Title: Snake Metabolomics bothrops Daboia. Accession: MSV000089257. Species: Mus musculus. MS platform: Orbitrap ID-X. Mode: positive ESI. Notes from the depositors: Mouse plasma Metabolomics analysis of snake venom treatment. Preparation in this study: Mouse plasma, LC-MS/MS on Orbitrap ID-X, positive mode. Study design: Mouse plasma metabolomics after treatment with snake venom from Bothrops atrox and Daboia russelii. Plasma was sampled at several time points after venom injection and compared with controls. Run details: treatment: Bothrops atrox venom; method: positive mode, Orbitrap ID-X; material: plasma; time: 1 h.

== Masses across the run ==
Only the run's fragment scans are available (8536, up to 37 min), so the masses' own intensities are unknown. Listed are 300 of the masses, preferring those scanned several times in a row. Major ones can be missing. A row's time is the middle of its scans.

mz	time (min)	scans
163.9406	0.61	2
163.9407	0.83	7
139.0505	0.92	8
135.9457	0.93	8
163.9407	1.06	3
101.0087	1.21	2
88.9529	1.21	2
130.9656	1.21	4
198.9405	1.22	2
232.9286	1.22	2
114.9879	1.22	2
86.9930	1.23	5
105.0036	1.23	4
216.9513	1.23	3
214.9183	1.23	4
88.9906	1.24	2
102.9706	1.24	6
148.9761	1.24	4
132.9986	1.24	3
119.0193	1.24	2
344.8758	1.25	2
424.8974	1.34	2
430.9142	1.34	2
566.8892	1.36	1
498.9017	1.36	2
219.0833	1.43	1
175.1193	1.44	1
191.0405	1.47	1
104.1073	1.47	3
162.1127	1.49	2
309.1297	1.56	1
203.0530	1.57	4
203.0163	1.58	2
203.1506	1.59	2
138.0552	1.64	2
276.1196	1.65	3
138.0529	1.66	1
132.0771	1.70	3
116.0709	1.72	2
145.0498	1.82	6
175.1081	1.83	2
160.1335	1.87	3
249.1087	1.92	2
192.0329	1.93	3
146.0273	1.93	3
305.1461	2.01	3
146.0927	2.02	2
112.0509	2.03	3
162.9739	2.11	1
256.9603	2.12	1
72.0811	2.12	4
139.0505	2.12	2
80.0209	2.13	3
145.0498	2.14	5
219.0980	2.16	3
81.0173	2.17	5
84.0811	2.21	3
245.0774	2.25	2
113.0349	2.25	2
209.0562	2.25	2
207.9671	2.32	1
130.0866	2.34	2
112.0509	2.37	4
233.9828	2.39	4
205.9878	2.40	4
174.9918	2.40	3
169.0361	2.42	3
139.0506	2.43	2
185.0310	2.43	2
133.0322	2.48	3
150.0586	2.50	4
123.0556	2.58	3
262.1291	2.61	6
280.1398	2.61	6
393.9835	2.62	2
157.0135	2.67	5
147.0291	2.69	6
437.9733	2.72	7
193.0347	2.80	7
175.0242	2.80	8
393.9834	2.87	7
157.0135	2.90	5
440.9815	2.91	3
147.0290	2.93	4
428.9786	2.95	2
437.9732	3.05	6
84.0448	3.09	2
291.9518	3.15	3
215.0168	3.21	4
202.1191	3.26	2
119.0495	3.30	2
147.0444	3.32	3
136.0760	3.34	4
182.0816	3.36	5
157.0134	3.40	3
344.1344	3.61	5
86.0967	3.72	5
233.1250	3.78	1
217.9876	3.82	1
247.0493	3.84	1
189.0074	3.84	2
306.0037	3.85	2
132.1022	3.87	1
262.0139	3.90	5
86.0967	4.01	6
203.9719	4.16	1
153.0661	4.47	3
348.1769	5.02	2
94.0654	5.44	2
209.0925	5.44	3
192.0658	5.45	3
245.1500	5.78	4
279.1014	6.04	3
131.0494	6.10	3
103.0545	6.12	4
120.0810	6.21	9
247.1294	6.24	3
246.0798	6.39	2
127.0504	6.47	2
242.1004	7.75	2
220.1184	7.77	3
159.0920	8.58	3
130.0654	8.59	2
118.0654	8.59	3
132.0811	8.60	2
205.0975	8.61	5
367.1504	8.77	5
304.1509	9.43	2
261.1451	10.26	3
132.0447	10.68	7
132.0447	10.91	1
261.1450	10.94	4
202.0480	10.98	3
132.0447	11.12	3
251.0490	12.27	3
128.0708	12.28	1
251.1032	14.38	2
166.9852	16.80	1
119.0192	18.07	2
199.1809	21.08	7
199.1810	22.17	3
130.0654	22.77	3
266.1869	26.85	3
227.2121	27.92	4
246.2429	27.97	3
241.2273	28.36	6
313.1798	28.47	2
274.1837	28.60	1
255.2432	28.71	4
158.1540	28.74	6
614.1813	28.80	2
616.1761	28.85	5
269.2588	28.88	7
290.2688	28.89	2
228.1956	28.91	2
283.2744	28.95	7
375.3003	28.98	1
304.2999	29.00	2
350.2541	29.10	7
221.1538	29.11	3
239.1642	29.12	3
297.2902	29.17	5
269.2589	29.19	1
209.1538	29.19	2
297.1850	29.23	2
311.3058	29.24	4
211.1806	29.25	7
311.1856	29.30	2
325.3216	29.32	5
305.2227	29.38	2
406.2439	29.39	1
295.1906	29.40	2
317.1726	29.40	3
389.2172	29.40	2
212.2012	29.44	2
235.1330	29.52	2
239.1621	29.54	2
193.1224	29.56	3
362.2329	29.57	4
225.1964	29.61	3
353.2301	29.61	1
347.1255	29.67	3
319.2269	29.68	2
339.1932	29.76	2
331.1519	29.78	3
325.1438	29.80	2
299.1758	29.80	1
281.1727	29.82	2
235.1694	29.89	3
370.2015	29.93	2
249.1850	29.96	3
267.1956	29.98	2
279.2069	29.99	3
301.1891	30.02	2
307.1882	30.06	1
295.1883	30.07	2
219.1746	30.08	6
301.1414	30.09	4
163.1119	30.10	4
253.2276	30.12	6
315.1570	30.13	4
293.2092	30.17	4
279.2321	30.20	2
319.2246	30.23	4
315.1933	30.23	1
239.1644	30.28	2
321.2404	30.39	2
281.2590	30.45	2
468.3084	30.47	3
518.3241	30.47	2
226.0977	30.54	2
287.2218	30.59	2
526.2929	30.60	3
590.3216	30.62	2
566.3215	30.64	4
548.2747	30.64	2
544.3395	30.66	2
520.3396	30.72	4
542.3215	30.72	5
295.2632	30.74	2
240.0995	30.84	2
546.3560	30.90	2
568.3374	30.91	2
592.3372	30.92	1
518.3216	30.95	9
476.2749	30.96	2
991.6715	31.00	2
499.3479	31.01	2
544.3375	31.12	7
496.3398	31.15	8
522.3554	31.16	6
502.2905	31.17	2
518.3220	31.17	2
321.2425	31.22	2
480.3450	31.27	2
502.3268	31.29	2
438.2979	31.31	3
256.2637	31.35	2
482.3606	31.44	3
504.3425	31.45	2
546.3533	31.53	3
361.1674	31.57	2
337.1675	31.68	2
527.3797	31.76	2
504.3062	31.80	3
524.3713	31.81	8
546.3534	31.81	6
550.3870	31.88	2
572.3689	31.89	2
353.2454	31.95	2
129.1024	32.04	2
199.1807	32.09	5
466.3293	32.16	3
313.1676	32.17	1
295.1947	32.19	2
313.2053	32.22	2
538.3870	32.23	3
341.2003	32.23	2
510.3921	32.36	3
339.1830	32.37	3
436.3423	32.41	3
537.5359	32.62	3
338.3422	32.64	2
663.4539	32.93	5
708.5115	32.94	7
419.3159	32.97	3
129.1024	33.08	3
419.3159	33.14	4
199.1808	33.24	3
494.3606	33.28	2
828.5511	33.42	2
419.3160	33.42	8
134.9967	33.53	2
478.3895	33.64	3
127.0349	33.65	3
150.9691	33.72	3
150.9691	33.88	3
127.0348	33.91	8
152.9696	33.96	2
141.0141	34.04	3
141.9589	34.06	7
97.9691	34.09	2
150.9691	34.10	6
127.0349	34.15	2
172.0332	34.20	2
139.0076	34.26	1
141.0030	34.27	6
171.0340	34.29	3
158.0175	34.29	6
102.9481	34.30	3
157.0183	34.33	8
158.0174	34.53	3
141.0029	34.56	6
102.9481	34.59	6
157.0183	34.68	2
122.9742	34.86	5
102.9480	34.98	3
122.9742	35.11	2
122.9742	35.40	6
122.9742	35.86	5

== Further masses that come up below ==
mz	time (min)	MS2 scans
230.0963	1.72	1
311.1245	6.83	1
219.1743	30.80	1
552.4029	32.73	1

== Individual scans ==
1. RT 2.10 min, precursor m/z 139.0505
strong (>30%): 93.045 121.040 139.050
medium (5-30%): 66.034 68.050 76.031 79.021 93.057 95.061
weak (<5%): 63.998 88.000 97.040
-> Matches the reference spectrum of Urocanic acid. Formula C6H6N2O2, ion [M+H]+, structure O=C(O)C=Cc1cnc[nH]1. Compound class: Organoheterocyclic compounds > Azoles.
Assigned peaks:
- 66.034 C4H4N+ loss of C2H3NO2
- 68.050 C4H6N+ loss of C2HNO2
- 93.045 C5H5N2+ loss of CH2O2
- 95.061 C5H7N2+ loss of CO2
- 97.040 C4H5N2O+ loss of C2H2O
- 121.040 C6H5N2O+ loss of H2O
- 139.050 C6H7N2O2+ precursor

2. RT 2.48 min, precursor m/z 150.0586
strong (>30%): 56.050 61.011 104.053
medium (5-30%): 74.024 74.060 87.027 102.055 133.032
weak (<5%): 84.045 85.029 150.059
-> C5H11NO2S, seen as [M+H]+. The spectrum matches Methionine, S(C)CCC(N)C(=O)O (MSI level 2). (Organic acids and derivatives / Carboxylic acids and derivatives).
Assigned peaks:
- 56.050 C3H6N+ loss of C2H6O2S
- 61.011 C2H5S+ loss of C3H7NO2
- 74.024 C2H4NO2+ loss of C3H8S
- 74.060 C3H8NO+ loss of C2H4OS
- 84.045 C4H6NO+
- 85.029 C4H5O2+
- 87.027 C4H7S+ loss of CH5NO2
- 102.055 C4H8NO2+ loss of CH4S
- 104.053 C4H10NS+ loss of CH2O2
- 133.032 C5H9O2S+ loss of NH3
- 150.059 C5H12NO2S+ precursor

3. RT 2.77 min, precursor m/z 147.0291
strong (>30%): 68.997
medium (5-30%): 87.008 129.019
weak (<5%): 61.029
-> [M+H]+ of C5H6O5, probably Acetonedicarboxylic acid, O=C(O)CC(=O)CC(=O)O.
Chance of each structure for C5H6O5 [M+H]+:
- Acetonedicarboxylic acid, O=C(O)CC(=O)CC(=O)O, p=0.79
- not listed, p=0.21
Assigned peaks:
- 68.997 C3HO2+ loss of C2H6O3
- 87.008 C3H3O3+ loss of C2H4O2
- 129.019 C5H5O4+ loss of H2O

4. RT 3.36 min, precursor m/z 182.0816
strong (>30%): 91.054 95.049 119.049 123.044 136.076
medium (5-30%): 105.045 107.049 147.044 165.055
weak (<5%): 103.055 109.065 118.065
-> [M+H]+ of Tyrosine (C9H11NO3); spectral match. NC(Cc1ccc(O)cc1)C(=O)O A positional isomer or stereoisomer could give the same spectrum. (Organic acids and derivatives > Carboxylic acids and derivatives).
Assigned peaks:
- 91.054 C7H7+ benzyl/tropylium
- 95.049 C6H7O+ (piece *c1ccc(O)cc1)
- 103.055 C8H7+ loss of CH5NO3
- 107.049 C7H7O+ hydroxybenzyl
- 109.065 C7H9O+ (piece *Cc1ccc(O)cc1)
- 118.065 C8H8N+ loss of CH2O2 + H2O
- 119.049 C8H7O+ loss of CH5NO2
- 123.044 C7H7O2+ loss of C2H5NO
- 136.076 C8H10NO+ tyrosine immonium
- 147.044 C9H7O2+ loss of H2O + NH3
- 165.055 C9H9O3+ loss of NH3

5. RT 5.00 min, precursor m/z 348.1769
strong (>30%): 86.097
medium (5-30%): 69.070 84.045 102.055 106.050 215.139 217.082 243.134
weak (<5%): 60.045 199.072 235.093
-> [M+H]+ of C14H25N3O7; a weak lead is Ile-Glu-Ser, CCC(C)C(N)C(=O)NC(CCC(=O)O)C(=O)NC(CO)C(=O)O or something close to it. Class: Polypeptides.
Assigned peaks:
- 69.070 C5H9+
- 84.045 C4H6NO+
- 86.097 C5H12N+
- 102.055 C4H8NO2+
- 106.050 C3H8NO3+
- 199.072 C8H11N2O4+
- 215.139 C10H19N2O3+
- 217.082 C8H13N2O5+
- 243.134 C11H19N2O4+

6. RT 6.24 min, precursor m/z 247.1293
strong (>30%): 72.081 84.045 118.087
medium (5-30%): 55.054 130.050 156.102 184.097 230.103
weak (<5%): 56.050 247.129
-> [M+H]+ of C10H18N2O5, probably gamma-glutamylvaline, CC(C)C(NC(=O)CCC(N)C(=O)O)C(=O)O. Class: Carboxylic acids and derivatives.
Chance of each structure for C10H18N2O5 [M+H]+:
- gamma-glutamylvaline, CC(C)C(NC(=O)CCC(N)C(=O)O)C(=O)O, p=0.71
- 2-amino-5-[[(1S)-1-carboxybutyl]amino]-5-oxopentanoic acid, CCCC(NC(=O)CCC(N)C(=O)O)C(=O)O, p=0.04
- not listed, p=0.25
Assigned peaks:
- 55.054 C4H7+
- 56.050 C3H6N+
- 72.081 C4H10N+ valine immonium
- 84.045 C4H6NO+
- 118.087 C5H12NO2+ (piece *NC(C(=O)O)C(C)C)
- 130.050 C5H8NO3+ (piece *C(=O)CCC(N)C(=O)O)
- 156.102 C8H14NO2+ loss of C2H5NO3
- 184.097 C9H14NO3+ loss of CH5NO2
- 230.103 C10H16NO5+ loss of NH3
- 247.129 C10H19N2O5+ precursor

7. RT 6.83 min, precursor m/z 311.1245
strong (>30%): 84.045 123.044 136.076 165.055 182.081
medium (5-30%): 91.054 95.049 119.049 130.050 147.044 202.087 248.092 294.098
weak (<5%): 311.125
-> [M+H]+, C14H18N2O6, NC(CCC(=O)NC(Cc1ccc(O)cc1)C(=O)O)C(=O)O, Glutamyltyrosine [level 2]. Class: Organic acids and derivatives > Carboxylic acids and derivatives.
Assigned peaks:
- 84.045 C4H6NO+
- 91.054 C7H7+ benzyl/tropylium
- 95.049 C6H7O+ (piece *c1ccc(O)cc1)
- 119.049 C8H7O+
- 123.044 C7H7O2+
- 130.050 C5H8NO3+ (piece *C(=O)CCC(N)C(=O)O)
- 136.076 C8H10NO+ tyrosine immonium
- 147.044 C9H7O2+
- 165.055 C9H9O3+ (piece *C(Cc1ccc(O)cc1)C(=O)O)
- 182.081 C9H12NO3+ (piece *NC(Cc1ccc(O)cc1)C(=O)O)
- 202.087 C12H12NO2+
- 248.092 C13H14NO4+ loss of CH5NO2
- 294.098 C14H16NO6+ loss of NH3
- 311.125 C14H19N2O6+ precursor

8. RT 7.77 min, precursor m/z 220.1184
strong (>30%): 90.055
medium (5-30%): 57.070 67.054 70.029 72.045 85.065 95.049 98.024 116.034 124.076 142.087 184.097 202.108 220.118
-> pantothenic acid, C9H17NO5, [M+H]+, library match (level 2). SMILES CC(C)(CO)C(O)C(=O)NCCC(=O)O A positional isomer or stereoisomer could give the same spectrum.
Assigned peaks:
- 57.070 C4H9+
- 67.054 C5H7+
- 70.029 C3H4NO+
- 72.045 C3H6NO+
- 85.065 C5H9O+
- 90.055 C3H8NO2+
- 95.049 C6H7O+
- 98.024 C4H4NO2+
- 116.034 C4H6NO3+ (piece *C(=O)NCCC(=O)O)
- 124.076 C7H10NO+
- 142.087 C7H12NO2+ loss of C2H6O3
- 184.097 C9H14NO3+ loss of 2 H2O
- 202.108 C9H16NO4+ loss of H2O
- 220.118 C9H18NO5+ precursor

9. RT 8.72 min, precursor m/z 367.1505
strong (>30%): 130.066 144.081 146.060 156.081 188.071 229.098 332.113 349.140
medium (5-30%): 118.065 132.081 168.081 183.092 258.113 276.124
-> C17H22N2O7, [M+H]+: 1-beta-D-Glucopyranosyl-L-tryptophan or an isomer (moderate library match). c1c(CC(N)C(=O)O)c2ccccc2n1C1OC(CO)C(O)C(O)C1O. (Nucleosides, nucleotides, and analogues > Nucleoside and nucleotide analogues).
Assigned peaks:
- 118.065 C8H8N+
- 130.066 C9H8N+
- 132.081 C9H10N+
- 144.081 C10H10N+
- 146.060 C9H8NO+
- 156.081 C11H10N+
- 168.081 C12H10N+
- 183.092 C12H11N2+
- 188.071 C11H10NO2+
- 229.098 C13H13N2O2+
- 258.113 C15H16NO3+
- 276.124 C15H18NO4+ loss of C2H5NO3
- 332.113 C17H18NO6+ loss of H2O + NH3

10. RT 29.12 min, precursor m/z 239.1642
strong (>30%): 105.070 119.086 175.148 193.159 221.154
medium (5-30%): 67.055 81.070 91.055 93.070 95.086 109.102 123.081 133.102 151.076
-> C14H22O3, seen as [M+H]+. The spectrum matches 3,4-Dimethyl-5-pentyl-2-furanpropanoic acid, CCCCCc1oc(CCC(=O)O)c(C)c1C (MSI level 2). Class: Lipids and lipid-like molecules > Fatty Acyls.
Assigned peaks:
- 67.055 C5H7+
- 81.070 C6H9+
- 91.055 C7H7+
- 93.070 C7H9+
- 95.086 C7H11+
- 105.070 C8H9+
- 109.102 C8H13+
- 119.086 C9H11+
- 123.081 C8H11O+
- 133.102 C10H13+
- 151.076 C9H11O2+ loss of C5H12O
- 175.148 C13H19+ loss of CH2O2 + H2O
- 193.159 C13H21O+ loss of CH2O2
- 221.154 C14H21O2+ loss of H2O

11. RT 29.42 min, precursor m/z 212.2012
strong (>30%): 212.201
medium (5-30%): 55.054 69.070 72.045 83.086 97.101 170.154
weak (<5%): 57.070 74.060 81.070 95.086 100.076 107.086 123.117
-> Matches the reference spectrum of N-Ethyl-4-menthane-3-carboxamide. Formula C13H25NO, ion [M+H]+, structure CCNC(=O)C1CC(C)CCC1C(C)C. (Lipids and lipid-like molecules / Prenol lipids).
Assigned peaks:
- 55.054 C4H7+
- 57.070 C4H9+
- 69.070 C5H9+
- 72.045 C3H6NO+
- 74.060 C3H8NO+
- 81.070 C6H9+
- 83.086 C6H11+
- 95.086 C7H11+
- 97.101 C7H13+
- 100.076 C5H10NO+
- 107.086 C8H11+
- 123.117 C9H15+ loss of C4H11NO
- 170.154 C10H20NO+ loss of C3H6
- 212.201 C13H26NO+ precursor

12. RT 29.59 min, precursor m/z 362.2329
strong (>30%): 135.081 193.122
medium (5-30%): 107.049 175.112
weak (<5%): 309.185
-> Bisphenol A bis(2-hydroxypropyl) ether, C21H28O4, [M+NH4]+, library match (level 2). SMILES CC(O)COc1ccc(C(C)(C)c2ccc(OCC(C)O)cc2)cc1. Class: Benzene and substituted derivatives.
Assigned peaks:
- 107.049 C7H7O+
- 135.081 C9H11O+
- 175.112 C12H15O+
- 193.122 C12H17O2+ (piece *C(C)(C)c1ccc(OCC(C)O)cc1)
- 309.185 C21H25O2+ loss of 2 H2O + NH3

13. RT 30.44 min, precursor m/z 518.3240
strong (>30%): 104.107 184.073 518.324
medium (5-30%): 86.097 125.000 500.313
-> Level 3: LPC 18:3 | C26H48NO7P | [M+H]+.
Assigned peaks:
- 86.097 C5H12N+
- 104.107 C5H14NO+
- 125.000 C2H6O4P+
- 184.073 C5H15NO4P+
- 500.313 C26H47NO6P+ loss of H2O
- 518.324 C26H49NO7P+ precursor

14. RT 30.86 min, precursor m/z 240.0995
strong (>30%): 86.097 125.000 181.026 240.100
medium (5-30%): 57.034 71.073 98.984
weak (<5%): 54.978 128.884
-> [M]+ of C8H19NO5P; a weak lead is C[N+](C)(C)CCOP(=O)(O)OCCC=O or something close to it. Class: Organic phosphoric acids and derivatives.
Assigned peaks:
- 57.034 C3H5O+
- 86.097 C5H12N+
- 98.984 H4O4P+
- 125.000 C2H6O4P+
- 181.026 C5H10O5P+ loss of C3H9N
- 240.100 C8H19NO5P+ precursor

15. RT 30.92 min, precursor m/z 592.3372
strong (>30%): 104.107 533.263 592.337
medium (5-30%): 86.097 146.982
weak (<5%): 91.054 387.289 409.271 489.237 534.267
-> A weak lead: LPC 22:5, C30H52NO7P, [M+Na]+.
Assigned peaks:
- 86.097 C5H12N+
- 104.107 C5H14NO+
- 146.982 C2H5NaO4P+
- 533.263 C27H43NaO7P+ loss of C3H9N
- 592.337 C30H52NNaO7P+ precursor

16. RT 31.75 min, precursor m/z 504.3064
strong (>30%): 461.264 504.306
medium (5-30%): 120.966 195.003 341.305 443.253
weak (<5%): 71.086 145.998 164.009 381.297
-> [M+Na]+ of LPE 18:0, C23H48NO7P; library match, given at the level the spectrum supports. Belongs to lysophosphatidylethanolamine.
Assigned peaks:
- 145.998 C2H6NNaO3P+
- 164.009 C2H8NNaO4P+
- 195.003 C3H9NaO6P+
- 341.305 C21H41O3+
- 381.297 C21H42NaO4+
- 443.253 C21H41NaO6P+ loss of C2H7NO
- 461.264 C21H43NaO7P+ loss of C2H5N
- 504.306 C23H48NNaO7P+ precursor

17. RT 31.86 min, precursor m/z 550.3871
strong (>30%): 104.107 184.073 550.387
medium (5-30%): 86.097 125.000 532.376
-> lysophosphatidylcholine; LPC 20:1; C28H56NO7P; [M+H]+.
Assigned peaks:
- 86.097 C5H12N+
- 104.107 C5H14NO+
- 125.000 C2H6O4P+
- 184.073 C5H15NO4P+
- 532.376 C28H55NO6P+ loss of H2O
- 550.387 C28H57NO7P+ precursor

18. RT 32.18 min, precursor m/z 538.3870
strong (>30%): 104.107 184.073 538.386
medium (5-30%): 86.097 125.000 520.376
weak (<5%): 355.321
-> LPC 19:0, C27H56NO7P, [M+H]+; lysophosphatidylcholine by its class-specific fragments.
Assigned peaks:
- 86.097 C5H12N+
- 104.107 C5H14NO+
- 125.000 C2H6O4P+
- 184.073 C5H15NO4P+
- 520.376 C27H55NO6P+ loss of H2O
- 538.386 C27H57NO7P+ precursor

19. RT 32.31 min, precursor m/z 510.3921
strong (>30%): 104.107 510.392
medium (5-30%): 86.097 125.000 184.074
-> Probably LPC O-18:0, C26H56NO6P, as [M+H]+.
Assigned peaks:
- 86.097 C5H12N+
- 104.107 C5H14NO+
- 125.000 C2H6O4P+
- 184.074 C5H15NO4P+
- 510.392 C26H57NO6P+ precursor

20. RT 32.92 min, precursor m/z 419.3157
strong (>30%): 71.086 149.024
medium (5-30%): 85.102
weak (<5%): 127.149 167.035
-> [M+H]+ of C26H42O4; probably Diisononyl phthalate, CC(C)CCCCCCOC(=O)c1ccccc1C(=O)OCCCCCCC(C)C or a near isomer. Class: Benzene and substituted derivatives.
Chance of each structure for C26H42O4 [M+H]+:
- Diisononyl phthalate, CC(C)CCCCCCOC(=O)c1ccccc1C(=O)OCCCCCCC(C)C, p=0.45
- Bis(3,5,5-trimethylhexyl) phthalate, CC(CCOC(=O)c1ccccc1C(=O)OCCC(C)CC(C)(C)C)CC(C)(C)C, p=0.08
- not listed, p=0.47
Assigned peaks:
- 71.086 C5H11+
- 85.102 C6H13+
- 149.024 C8H5O3+
- 167.035 C8H7O4+

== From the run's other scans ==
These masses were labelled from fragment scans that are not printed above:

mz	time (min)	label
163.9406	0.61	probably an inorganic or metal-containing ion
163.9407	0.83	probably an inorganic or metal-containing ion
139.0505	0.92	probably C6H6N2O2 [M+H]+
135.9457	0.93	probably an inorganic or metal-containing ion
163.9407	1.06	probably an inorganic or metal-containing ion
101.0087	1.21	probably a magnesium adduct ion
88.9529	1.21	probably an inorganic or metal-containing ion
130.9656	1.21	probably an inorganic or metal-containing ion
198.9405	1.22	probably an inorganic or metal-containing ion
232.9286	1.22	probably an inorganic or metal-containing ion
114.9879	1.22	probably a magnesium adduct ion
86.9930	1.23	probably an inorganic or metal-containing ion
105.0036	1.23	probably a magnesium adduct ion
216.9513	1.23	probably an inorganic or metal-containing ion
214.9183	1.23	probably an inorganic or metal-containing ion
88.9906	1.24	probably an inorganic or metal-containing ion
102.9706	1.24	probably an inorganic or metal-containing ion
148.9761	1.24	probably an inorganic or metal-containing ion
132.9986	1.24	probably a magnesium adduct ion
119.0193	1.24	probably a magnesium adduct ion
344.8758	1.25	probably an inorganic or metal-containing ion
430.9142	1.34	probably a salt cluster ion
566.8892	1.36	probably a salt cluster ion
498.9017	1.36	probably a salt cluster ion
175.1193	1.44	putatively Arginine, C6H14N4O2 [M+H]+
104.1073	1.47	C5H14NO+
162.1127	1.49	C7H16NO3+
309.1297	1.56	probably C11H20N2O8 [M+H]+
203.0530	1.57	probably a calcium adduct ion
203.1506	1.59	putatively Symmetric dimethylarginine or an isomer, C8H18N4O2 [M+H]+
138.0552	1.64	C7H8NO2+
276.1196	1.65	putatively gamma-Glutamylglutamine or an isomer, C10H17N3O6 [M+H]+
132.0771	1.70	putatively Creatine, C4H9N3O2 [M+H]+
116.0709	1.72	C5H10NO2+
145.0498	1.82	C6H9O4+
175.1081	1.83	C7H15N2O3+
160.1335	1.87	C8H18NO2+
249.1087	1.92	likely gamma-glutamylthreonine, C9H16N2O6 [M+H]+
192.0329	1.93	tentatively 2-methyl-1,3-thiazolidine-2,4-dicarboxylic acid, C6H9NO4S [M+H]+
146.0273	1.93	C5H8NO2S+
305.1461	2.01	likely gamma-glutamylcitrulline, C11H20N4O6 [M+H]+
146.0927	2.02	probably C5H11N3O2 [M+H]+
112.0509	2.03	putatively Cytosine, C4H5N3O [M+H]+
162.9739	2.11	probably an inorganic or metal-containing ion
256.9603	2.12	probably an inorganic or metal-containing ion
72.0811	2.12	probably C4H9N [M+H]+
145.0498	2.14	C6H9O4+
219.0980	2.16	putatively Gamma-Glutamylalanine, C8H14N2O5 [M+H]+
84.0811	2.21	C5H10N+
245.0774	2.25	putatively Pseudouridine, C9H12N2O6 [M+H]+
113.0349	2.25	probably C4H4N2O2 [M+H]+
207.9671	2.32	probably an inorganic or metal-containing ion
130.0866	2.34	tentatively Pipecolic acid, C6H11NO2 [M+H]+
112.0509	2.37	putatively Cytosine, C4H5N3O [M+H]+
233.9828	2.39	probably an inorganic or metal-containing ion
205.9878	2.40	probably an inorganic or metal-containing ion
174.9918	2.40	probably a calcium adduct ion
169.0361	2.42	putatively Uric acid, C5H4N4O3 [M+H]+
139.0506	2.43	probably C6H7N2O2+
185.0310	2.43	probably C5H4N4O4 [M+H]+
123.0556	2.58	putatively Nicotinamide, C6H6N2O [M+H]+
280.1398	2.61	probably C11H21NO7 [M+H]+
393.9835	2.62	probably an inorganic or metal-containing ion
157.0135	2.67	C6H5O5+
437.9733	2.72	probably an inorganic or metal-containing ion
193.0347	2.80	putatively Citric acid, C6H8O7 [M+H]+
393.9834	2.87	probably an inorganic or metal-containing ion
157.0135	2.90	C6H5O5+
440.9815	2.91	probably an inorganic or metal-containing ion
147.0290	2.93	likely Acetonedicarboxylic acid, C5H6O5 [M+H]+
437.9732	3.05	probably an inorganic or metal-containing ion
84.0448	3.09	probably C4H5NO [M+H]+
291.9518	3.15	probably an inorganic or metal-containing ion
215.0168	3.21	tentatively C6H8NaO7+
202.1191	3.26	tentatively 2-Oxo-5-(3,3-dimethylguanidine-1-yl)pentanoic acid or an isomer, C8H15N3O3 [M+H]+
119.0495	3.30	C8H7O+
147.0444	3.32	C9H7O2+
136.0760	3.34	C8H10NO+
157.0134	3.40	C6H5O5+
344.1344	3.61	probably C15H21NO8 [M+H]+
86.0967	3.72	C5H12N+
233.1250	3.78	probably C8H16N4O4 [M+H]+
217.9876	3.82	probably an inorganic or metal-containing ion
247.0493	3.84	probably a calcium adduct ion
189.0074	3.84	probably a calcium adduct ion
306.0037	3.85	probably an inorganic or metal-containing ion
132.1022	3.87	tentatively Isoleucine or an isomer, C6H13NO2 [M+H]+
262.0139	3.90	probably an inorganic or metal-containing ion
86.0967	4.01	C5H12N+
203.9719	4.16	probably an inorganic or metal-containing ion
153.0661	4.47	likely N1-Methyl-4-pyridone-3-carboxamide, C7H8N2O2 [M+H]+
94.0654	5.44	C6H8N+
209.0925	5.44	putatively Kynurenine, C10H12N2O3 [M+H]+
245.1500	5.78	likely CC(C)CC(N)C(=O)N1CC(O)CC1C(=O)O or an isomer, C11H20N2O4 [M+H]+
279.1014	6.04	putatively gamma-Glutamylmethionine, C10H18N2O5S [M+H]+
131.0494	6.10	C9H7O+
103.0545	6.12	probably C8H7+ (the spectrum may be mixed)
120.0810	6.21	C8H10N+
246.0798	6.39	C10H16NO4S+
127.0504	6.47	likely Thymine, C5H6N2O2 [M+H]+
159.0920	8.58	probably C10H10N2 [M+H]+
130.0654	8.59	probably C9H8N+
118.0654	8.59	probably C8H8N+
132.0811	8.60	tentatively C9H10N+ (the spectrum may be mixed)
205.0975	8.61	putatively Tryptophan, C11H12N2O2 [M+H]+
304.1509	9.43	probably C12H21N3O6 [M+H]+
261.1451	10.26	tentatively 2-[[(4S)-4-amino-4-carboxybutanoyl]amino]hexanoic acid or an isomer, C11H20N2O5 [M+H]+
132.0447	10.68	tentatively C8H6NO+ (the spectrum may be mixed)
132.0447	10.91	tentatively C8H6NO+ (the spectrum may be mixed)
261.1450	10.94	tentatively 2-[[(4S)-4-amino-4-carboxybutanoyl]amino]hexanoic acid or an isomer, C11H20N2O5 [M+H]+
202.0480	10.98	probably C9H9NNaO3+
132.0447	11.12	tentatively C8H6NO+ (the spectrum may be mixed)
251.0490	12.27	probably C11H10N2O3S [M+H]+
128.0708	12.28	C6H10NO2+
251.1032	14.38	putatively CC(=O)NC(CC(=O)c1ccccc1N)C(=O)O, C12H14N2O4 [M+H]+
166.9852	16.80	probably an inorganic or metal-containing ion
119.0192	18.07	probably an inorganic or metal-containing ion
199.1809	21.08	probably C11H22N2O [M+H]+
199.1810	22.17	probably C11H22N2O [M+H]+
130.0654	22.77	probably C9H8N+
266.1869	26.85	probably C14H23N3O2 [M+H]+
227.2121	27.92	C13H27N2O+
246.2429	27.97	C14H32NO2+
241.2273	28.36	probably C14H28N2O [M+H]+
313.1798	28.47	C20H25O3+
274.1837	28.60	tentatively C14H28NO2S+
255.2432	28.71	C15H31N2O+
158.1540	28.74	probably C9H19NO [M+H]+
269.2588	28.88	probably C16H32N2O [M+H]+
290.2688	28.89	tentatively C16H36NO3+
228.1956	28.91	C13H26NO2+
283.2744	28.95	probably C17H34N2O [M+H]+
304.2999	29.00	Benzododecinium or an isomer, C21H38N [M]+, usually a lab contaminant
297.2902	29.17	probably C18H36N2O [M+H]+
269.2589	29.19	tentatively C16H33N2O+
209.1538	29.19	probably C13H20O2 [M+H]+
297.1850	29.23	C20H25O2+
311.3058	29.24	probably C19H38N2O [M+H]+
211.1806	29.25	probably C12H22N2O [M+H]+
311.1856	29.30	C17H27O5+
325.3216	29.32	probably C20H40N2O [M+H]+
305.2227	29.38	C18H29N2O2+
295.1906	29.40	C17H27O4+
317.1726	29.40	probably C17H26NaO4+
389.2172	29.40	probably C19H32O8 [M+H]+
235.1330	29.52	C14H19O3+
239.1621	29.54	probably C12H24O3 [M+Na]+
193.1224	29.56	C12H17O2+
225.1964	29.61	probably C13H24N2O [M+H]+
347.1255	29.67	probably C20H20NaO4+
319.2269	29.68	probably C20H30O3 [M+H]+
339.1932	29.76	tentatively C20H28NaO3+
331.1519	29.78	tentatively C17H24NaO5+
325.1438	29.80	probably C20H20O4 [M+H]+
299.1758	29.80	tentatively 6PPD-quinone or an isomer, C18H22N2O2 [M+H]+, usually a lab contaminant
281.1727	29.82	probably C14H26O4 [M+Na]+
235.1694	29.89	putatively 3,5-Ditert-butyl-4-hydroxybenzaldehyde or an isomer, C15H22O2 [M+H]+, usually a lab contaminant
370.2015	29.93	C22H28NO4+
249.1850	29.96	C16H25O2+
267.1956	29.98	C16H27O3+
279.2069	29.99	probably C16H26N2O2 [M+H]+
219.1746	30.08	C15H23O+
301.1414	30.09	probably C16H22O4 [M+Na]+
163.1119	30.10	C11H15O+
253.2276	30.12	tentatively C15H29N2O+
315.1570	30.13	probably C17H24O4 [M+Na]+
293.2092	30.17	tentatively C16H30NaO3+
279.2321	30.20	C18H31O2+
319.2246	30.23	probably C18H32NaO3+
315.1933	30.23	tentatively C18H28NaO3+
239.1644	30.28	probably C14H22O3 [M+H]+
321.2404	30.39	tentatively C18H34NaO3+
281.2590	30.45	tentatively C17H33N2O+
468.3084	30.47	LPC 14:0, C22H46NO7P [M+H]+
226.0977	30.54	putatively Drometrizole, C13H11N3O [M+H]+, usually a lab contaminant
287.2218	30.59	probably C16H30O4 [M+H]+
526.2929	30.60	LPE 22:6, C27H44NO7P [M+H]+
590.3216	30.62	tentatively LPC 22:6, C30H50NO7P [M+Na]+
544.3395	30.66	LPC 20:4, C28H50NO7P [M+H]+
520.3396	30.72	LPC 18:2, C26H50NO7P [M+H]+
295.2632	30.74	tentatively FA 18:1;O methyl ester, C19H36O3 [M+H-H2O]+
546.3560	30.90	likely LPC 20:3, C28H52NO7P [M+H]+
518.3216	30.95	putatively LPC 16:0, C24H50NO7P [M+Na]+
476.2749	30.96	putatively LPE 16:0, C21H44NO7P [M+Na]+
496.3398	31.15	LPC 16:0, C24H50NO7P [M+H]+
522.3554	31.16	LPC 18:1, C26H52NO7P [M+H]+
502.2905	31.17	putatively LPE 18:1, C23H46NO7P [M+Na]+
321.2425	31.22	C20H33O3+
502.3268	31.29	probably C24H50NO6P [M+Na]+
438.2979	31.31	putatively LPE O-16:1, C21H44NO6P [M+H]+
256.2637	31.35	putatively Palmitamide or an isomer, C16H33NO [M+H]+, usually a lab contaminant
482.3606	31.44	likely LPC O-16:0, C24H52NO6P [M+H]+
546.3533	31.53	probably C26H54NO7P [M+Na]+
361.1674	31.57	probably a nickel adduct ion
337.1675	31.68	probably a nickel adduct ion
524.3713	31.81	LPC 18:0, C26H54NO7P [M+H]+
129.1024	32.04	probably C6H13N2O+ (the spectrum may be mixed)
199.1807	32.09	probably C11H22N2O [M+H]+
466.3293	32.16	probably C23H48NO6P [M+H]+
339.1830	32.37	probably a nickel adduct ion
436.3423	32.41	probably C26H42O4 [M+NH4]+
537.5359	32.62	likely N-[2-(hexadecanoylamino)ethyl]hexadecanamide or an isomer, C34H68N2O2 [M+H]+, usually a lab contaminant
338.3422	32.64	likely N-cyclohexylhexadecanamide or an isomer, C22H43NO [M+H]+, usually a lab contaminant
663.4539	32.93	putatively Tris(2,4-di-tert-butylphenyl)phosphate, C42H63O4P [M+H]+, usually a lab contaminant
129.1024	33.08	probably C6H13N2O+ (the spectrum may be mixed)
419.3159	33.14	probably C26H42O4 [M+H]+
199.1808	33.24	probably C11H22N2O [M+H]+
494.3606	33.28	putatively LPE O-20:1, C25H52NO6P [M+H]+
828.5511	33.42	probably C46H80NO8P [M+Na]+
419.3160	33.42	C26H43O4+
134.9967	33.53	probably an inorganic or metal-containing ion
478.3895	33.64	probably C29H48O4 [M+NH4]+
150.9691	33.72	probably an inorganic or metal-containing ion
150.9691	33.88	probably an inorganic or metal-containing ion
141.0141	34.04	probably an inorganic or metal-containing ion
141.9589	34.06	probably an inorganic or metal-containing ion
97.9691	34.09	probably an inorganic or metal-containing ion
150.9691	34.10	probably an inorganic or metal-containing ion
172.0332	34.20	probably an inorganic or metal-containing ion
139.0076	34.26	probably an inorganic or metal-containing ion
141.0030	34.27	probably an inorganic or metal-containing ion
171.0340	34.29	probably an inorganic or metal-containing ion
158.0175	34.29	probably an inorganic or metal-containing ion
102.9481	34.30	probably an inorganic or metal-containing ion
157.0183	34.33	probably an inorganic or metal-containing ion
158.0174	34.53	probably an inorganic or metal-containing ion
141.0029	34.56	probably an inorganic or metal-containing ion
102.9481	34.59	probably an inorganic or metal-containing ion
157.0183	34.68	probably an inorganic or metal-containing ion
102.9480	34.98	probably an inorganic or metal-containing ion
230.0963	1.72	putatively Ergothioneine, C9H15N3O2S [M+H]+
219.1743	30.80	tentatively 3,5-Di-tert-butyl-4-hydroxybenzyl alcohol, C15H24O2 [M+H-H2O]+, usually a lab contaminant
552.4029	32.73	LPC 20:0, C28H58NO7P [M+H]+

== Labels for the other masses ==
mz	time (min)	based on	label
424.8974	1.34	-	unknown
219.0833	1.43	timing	probably [M+2Na-H]+ of the molecule that gives 175.1193 (putatively Arginine)
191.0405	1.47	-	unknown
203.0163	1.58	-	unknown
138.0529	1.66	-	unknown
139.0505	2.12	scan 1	putatively Urocanic acid, C6H6N2O2 [M+H]+
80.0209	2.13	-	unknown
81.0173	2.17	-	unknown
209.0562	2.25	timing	probably [M+H-2H2O]+ of the molecule that gives 245.0774 (putatively Pseudouridine)
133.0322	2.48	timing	probably [M+H-NH3]+ of the molecule that gives 150.0586 (putatively Methionine)
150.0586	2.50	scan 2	putatively Methionine, C5H11NO2S [M+H]+
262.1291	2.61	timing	probably [M+H-H2O]+ of the molecule that gives 280.1398 (C11H21NO7)
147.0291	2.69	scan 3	likely Acetonedicarboxylic acid, C5H6O5 [M+H]+
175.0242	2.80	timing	probably [M+H-H2O]+ of the molecule that gives 193.0347 (putatively Citric acid)
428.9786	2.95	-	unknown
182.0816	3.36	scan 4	putatively Tyrosine, C9H11NO3 [M+H]+
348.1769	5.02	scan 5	tentatively Ile-Glu-Ser or an isomer, C14H25N3O7 [M+H]+
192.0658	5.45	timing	probably [M+H-NH3]+ of the molecule that gives 209.0925 (putatively Kynurenine)
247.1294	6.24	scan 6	likely gamma-glutamylvaline, C10H18N2O5 [M+H]+
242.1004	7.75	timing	probably [M+Na]+ of the molecule that gives 220.1184 (putatively pantothenic acid)
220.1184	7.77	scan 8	putatively pantothenic acid, C9H17NO5 [M+H]+
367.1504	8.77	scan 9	tentatively 1-beta-D-Glucopyranosyl-L-tryptophan or an isomer, C17H22N2O7 [M+H]+
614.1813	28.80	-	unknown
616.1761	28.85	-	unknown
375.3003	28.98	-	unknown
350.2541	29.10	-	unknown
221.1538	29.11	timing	probably [M+H-H2O]+ of the molecule that gives 239.1642 (putatively 3,4-Dimethyl-5-pentyl-2-furanpropanoic acid)
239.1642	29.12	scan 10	putatively 3,4-Dimethyl-5-pentyl-2-furanpropanoic acid, C14H22O3 [M+H]+
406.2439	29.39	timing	probably [M+NH4]+ of the molecule that gives 389.2172 (C19H32O8)
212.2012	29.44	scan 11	putatively N-Ethyl-4-menthane-3-carboxamide, C13H25NO [M+H]+
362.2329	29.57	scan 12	putatively Bisphenol A bis(2-hydroxypropyl) ether, C21H28O4 [M+NH4]+
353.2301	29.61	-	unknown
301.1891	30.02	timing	probably [M+Na]+ of the molecule that gives 279.2069 (C16H26N2O2)
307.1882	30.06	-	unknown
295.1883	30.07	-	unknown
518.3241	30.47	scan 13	LPC 18:3, C26H48NO7P [M+H]+
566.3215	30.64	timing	probably [M+Na]+ of the molecule that gives 544.3395 (LPC 20:4)
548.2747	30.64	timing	probably [M+Na]+ of the molecule that gives 526.2929 (LPE 22:6)
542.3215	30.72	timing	probably [M+Na]+ of the molecule that gives 520.3396 (LPC 18:2)
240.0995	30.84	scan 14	tentatively C[N+](C)(C)CCOP(=O)(O)OCCC=O or an isomer, C8H19NO5P [M]+
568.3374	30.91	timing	probably [M+Na]+ of the molecule that gives 546.3560 (likely LPC 20:3)
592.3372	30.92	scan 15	tentatively LPC 22:5, C30H52NO7P [M+Na]+
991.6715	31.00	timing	probably [2M+H]+ of the molecule that gives 518.3216 (putatively LPC 16:0)
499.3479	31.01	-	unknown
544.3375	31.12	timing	probably [M+Na]+ of the molecule that gives 522.3554 (LPC 18:1)
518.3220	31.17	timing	probably [M+Na]+ of the molecule that gives 496.3398 (LPC 16:0)
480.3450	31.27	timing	probably [M+H]+ of the molecule that gives 502.3268 (C24H50NO6P)
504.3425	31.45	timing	probably [M+Na]+ of the molecule that gives 482.3606 (likely LPC O-16:0)
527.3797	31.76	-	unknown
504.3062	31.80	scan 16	putatively LPE 18:0, C23H48NO7P [M+Na]+
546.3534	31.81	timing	probably [M+Na]+ of the molecule that gives 524.3713 (LPC 18:0)
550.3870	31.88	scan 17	LPC 20:1, C28H56NO7P [M+H]+
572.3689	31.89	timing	probably [M+Na]+ of the molecule that gives 550.3870 (LPC 20:1)
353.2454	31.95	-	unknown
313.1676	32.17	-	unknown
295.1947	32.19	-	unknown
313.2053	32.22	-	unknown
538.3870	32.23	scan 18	LPC 19:0, C27H56NO7P [M+H]+
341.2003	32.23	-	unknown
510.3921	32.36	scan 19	likely LPC O-18:0, C26H56NO6P [M+H]+
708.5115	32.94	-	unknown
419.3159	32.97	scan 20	likely Diisononyl phthalate or an isomer, C26H42O4 [M+H]+, usually a lab contaminant
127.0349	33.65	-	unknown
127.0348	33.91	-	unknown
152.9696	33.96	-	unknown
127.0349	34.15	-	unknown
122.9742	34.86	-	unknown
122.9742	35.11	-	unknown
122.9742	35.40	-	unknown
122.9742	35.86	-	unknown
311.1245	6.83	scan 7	putatively Glutamyltyrosine, C14H18N2O6 [M+H]+

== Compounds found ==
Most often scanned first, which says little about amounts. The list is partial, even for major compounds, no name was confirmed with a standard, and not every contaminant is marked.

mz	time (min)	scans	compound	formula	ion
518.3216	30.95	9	putatively LPC 16:0	C24H50NO7P	[M+Na]+
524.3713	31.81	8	LPC 18:0	C26H54NO7P	[M+H]+
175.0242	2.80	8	putatively Citric acid	C6H8O7	probably [M+H-H2O]+
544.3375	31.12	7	LPC 18:1	C26H52NO7P	probably [M+Na]+
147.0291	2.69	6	likely Acetonedicarboxylic acid	C5H6O5	[M+H]+
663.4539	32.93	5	putatively Tris(2,4-di-tert-butylphenyl)phosphate, usually a lab contaminant	C42H63O4P	[M+H]+
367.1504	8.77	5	tentatively 1-beta-D-Glucopyranosyl-L-tryptophan or an isomer	C17H22N2O7	[M+H]+
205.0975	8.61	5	putatively Tryptophan	C11H12N2O2	[M+H]+
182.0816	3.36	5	putatively Tyrosine	C9H11NO3	[M+H]+
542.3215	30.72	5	LPC 18:2	C26H50NO7P	probably [M+Na]+
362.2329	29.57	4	putatively Bisphenol A bis(2-hydroxypropyl) ether	C21H28O4	[M+NH4]+
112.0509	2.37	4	putatively Cytosine	C4H5N3O	[M+H]+
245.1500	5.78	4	likely CC(C)CC(N)C(=O)N1CC(O)CC1C(=O)O or an isomer	C11H20N2O4	[M+H]+
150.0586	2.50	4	putatively Methionine	C5H11NO2S	[M+H]+
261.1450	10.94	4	tentatively 2-[[(4S)-4-amino-4-carboxybutanoyl]amino]hexanoic acid or an isomer	C11H20N2O5	[M+H]+
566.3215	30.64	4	LPC 20:4	C28H50NO7P	probably [M+Na]+
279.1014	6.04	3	putatively gamma-Glutamylmethionine	C10H18N2O5S	[M+H]+
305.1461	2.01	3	likely gamma-glutamylcitrulline	C11H20N4O6	[M+H]+
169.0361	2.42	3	putatively Uric acid	C5H4N4O3	[M+H]+
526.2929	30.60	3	LPE 22:6	C27H44NO7P	[M+H]+
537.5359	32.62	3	likely N-[2-(hexadecanoylamino)ethyl]hexadecanamide or an isomer, usually a lab contaminant	C34H68N2O2	[M+H]+
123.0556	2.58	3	putatively Nicotinamide	C6H6N2O	[M+H]+
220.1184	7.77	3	putatively pantothenic acid	C9H17NO5	[M+H]+
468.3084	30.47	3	LPC 14:0	C22H46NO7P	[M+H]+
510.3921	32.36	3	likely LPC O-18:0	C26H56NO6P	[M+H]+
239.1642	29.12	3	putatively 3,4-Dimethyl-5-pentyl-2-furanpropanoic acid	C14H22O3	[M+H]+
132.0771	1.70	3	putatively Creatine	C4H9N3O2	[M+H]+
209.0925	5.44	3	putatively Kynurenine	C10H12N2O3	[M+H]+
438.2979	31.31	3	putatively LPE O-16:1	C21H44NO6P	[M+H]+
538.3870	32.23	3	LPC 19:0	C27H56NO7P	[M+H]+
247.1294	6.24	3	likely gamma-glutamylvaline	C10H18N2O5	[M+H]+
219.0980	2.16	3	putatively Gamma-Glutamylalanine	C8H14N2O5	[M+H]+
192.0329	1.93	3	tentatively 2-methyl-1,3-thiazolidine-2,4-dicarboxylic acid	C6H9NO4S	[M+H]+
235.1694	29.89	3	putatively 3,5-Ditert-butyl-4-hydroxybenzaldehyde or an isomer, usually a lab contaminant	C15H22O2	[M+H]+
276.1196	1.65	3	putatively gamma-Glutamylglutamine or an isomer	C10H17N3O6	[M+H]+
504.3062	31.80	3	putatively LPE 18:0	C23H48NO7P	[M+Na]+
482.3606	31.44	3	likely LPC O-16:0	C24H52NO6P	[M+H]+
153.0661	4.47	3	likely N1-Methyl-4-pyridone-3-carboxamide	C7H8N2O2	[M+H]+
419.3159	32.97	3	likely Diisononyl phthalate or an isomer, usually a lab contaminant	C26H42O4	[M+H]+
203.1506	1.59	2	putatively Symmetric dimethylarginine or an isomer	C8H18N4O2	[M+H]+
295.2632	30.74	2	tentatively FA 18:1;O methyl ester	C19H36O3	[M+H-H2O]+
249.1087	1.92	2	likely gamma-glutamylthreonine	C9H16N2O6	[M+H]+
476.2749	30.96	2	putatively LPE 16:0	C21H44NO7P	[M+Na]+
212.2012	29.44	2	putatively N-Ethyl-4-menthane-3-carboxamide	C13H25NO	[M+H]+
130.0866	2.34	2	tentatively Pipecolic acid	C6H11NO2	[M+H]+
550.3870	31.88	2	LPC 20:1	C28H56NO7P	[M+H]+
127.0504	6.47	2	likely Thymine	C5H6N2O2	[M+H]+
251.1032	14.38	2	putatively CC(=O)NC(CC(=O)c1ccccc1N)C(=O)O	C12H14N2O4	[M+H]+
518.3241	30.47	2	LPC 18:3	C26H48NO7P	[M+H]+
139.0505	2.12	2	putatively Urocanic acid	C6H6N2O2	[M+H]+
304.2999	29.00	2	Benzododecinium or an isomer, usually a lab contaminant	C21H38N	[M]+
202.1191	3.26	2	tentatively 2-Oxo-5-(3,3-dimethylguanidine-1-yl)pentanoic acid or an isomer	C8H15N3O3	[M+H]+
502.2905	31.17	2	putatively LPE 18:1	C23H46NO7P	[M+Na]+
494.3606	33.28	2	putatively LPE O-20:1	C25H52NO6P	[M+H]+
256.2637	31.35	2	putatively Palmitamide or an isomer, usually a lab contaminant	C16H33NO	[M+H]+
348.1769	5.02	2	tentatively Ile-Glu-Ser or an isomer	C14H25N3O7	[M+H]+
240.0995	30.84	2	tentatively C[N+](C)(C)CCOP(=O)(O)OCCC=O or an isomer	C8H19NO5P	[M]+
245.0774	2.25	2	putatively Pseudouridine	C9H12N2O6	[M+H]+
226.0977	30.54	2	putatively Drometrizole, usually a lab contaminant	C13H11N3O	[M+H]+
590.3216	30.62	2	tentatively LPC 22:6	C30H50NO7P	[M+Na]+
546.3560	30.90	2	likely LPC 20:3	C28H52NO7P	[M+H]+
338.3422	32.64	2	likely N-cyclohexylhexadecanamide or an isomer, usually a lab contaminant	C22H43NO	[M+H]+
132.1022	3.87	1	tentatively Isoleucine or an isomer	C6H13NO2	[M+H]+
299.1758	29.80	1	tentatively 6PPD-quinone or an isomer, usually a lab contaminant	C18H22N2O2	[M+H]+
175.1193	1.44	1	putatively Arginine	C6H14N4O2	[M+H]+
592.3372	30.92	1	tentatively LPC 22:5	C30H52NO7P	[M+Na]+
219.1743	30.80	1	tentatively 3,5-Di-tert-butyl-4-hydroxybenzyl alcohol, usually a lab contaminant	C15H24O2	[M+H-H2O]+
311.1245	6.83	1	putatively Glutamyltyrosine	C14H18N2O6	[M+H]+
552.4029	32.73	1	LPC 20:0	C28H58NO7P	[M+H]+
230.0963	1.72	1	putatively Ergothioneine	C9H15N3O2S	[M+H]+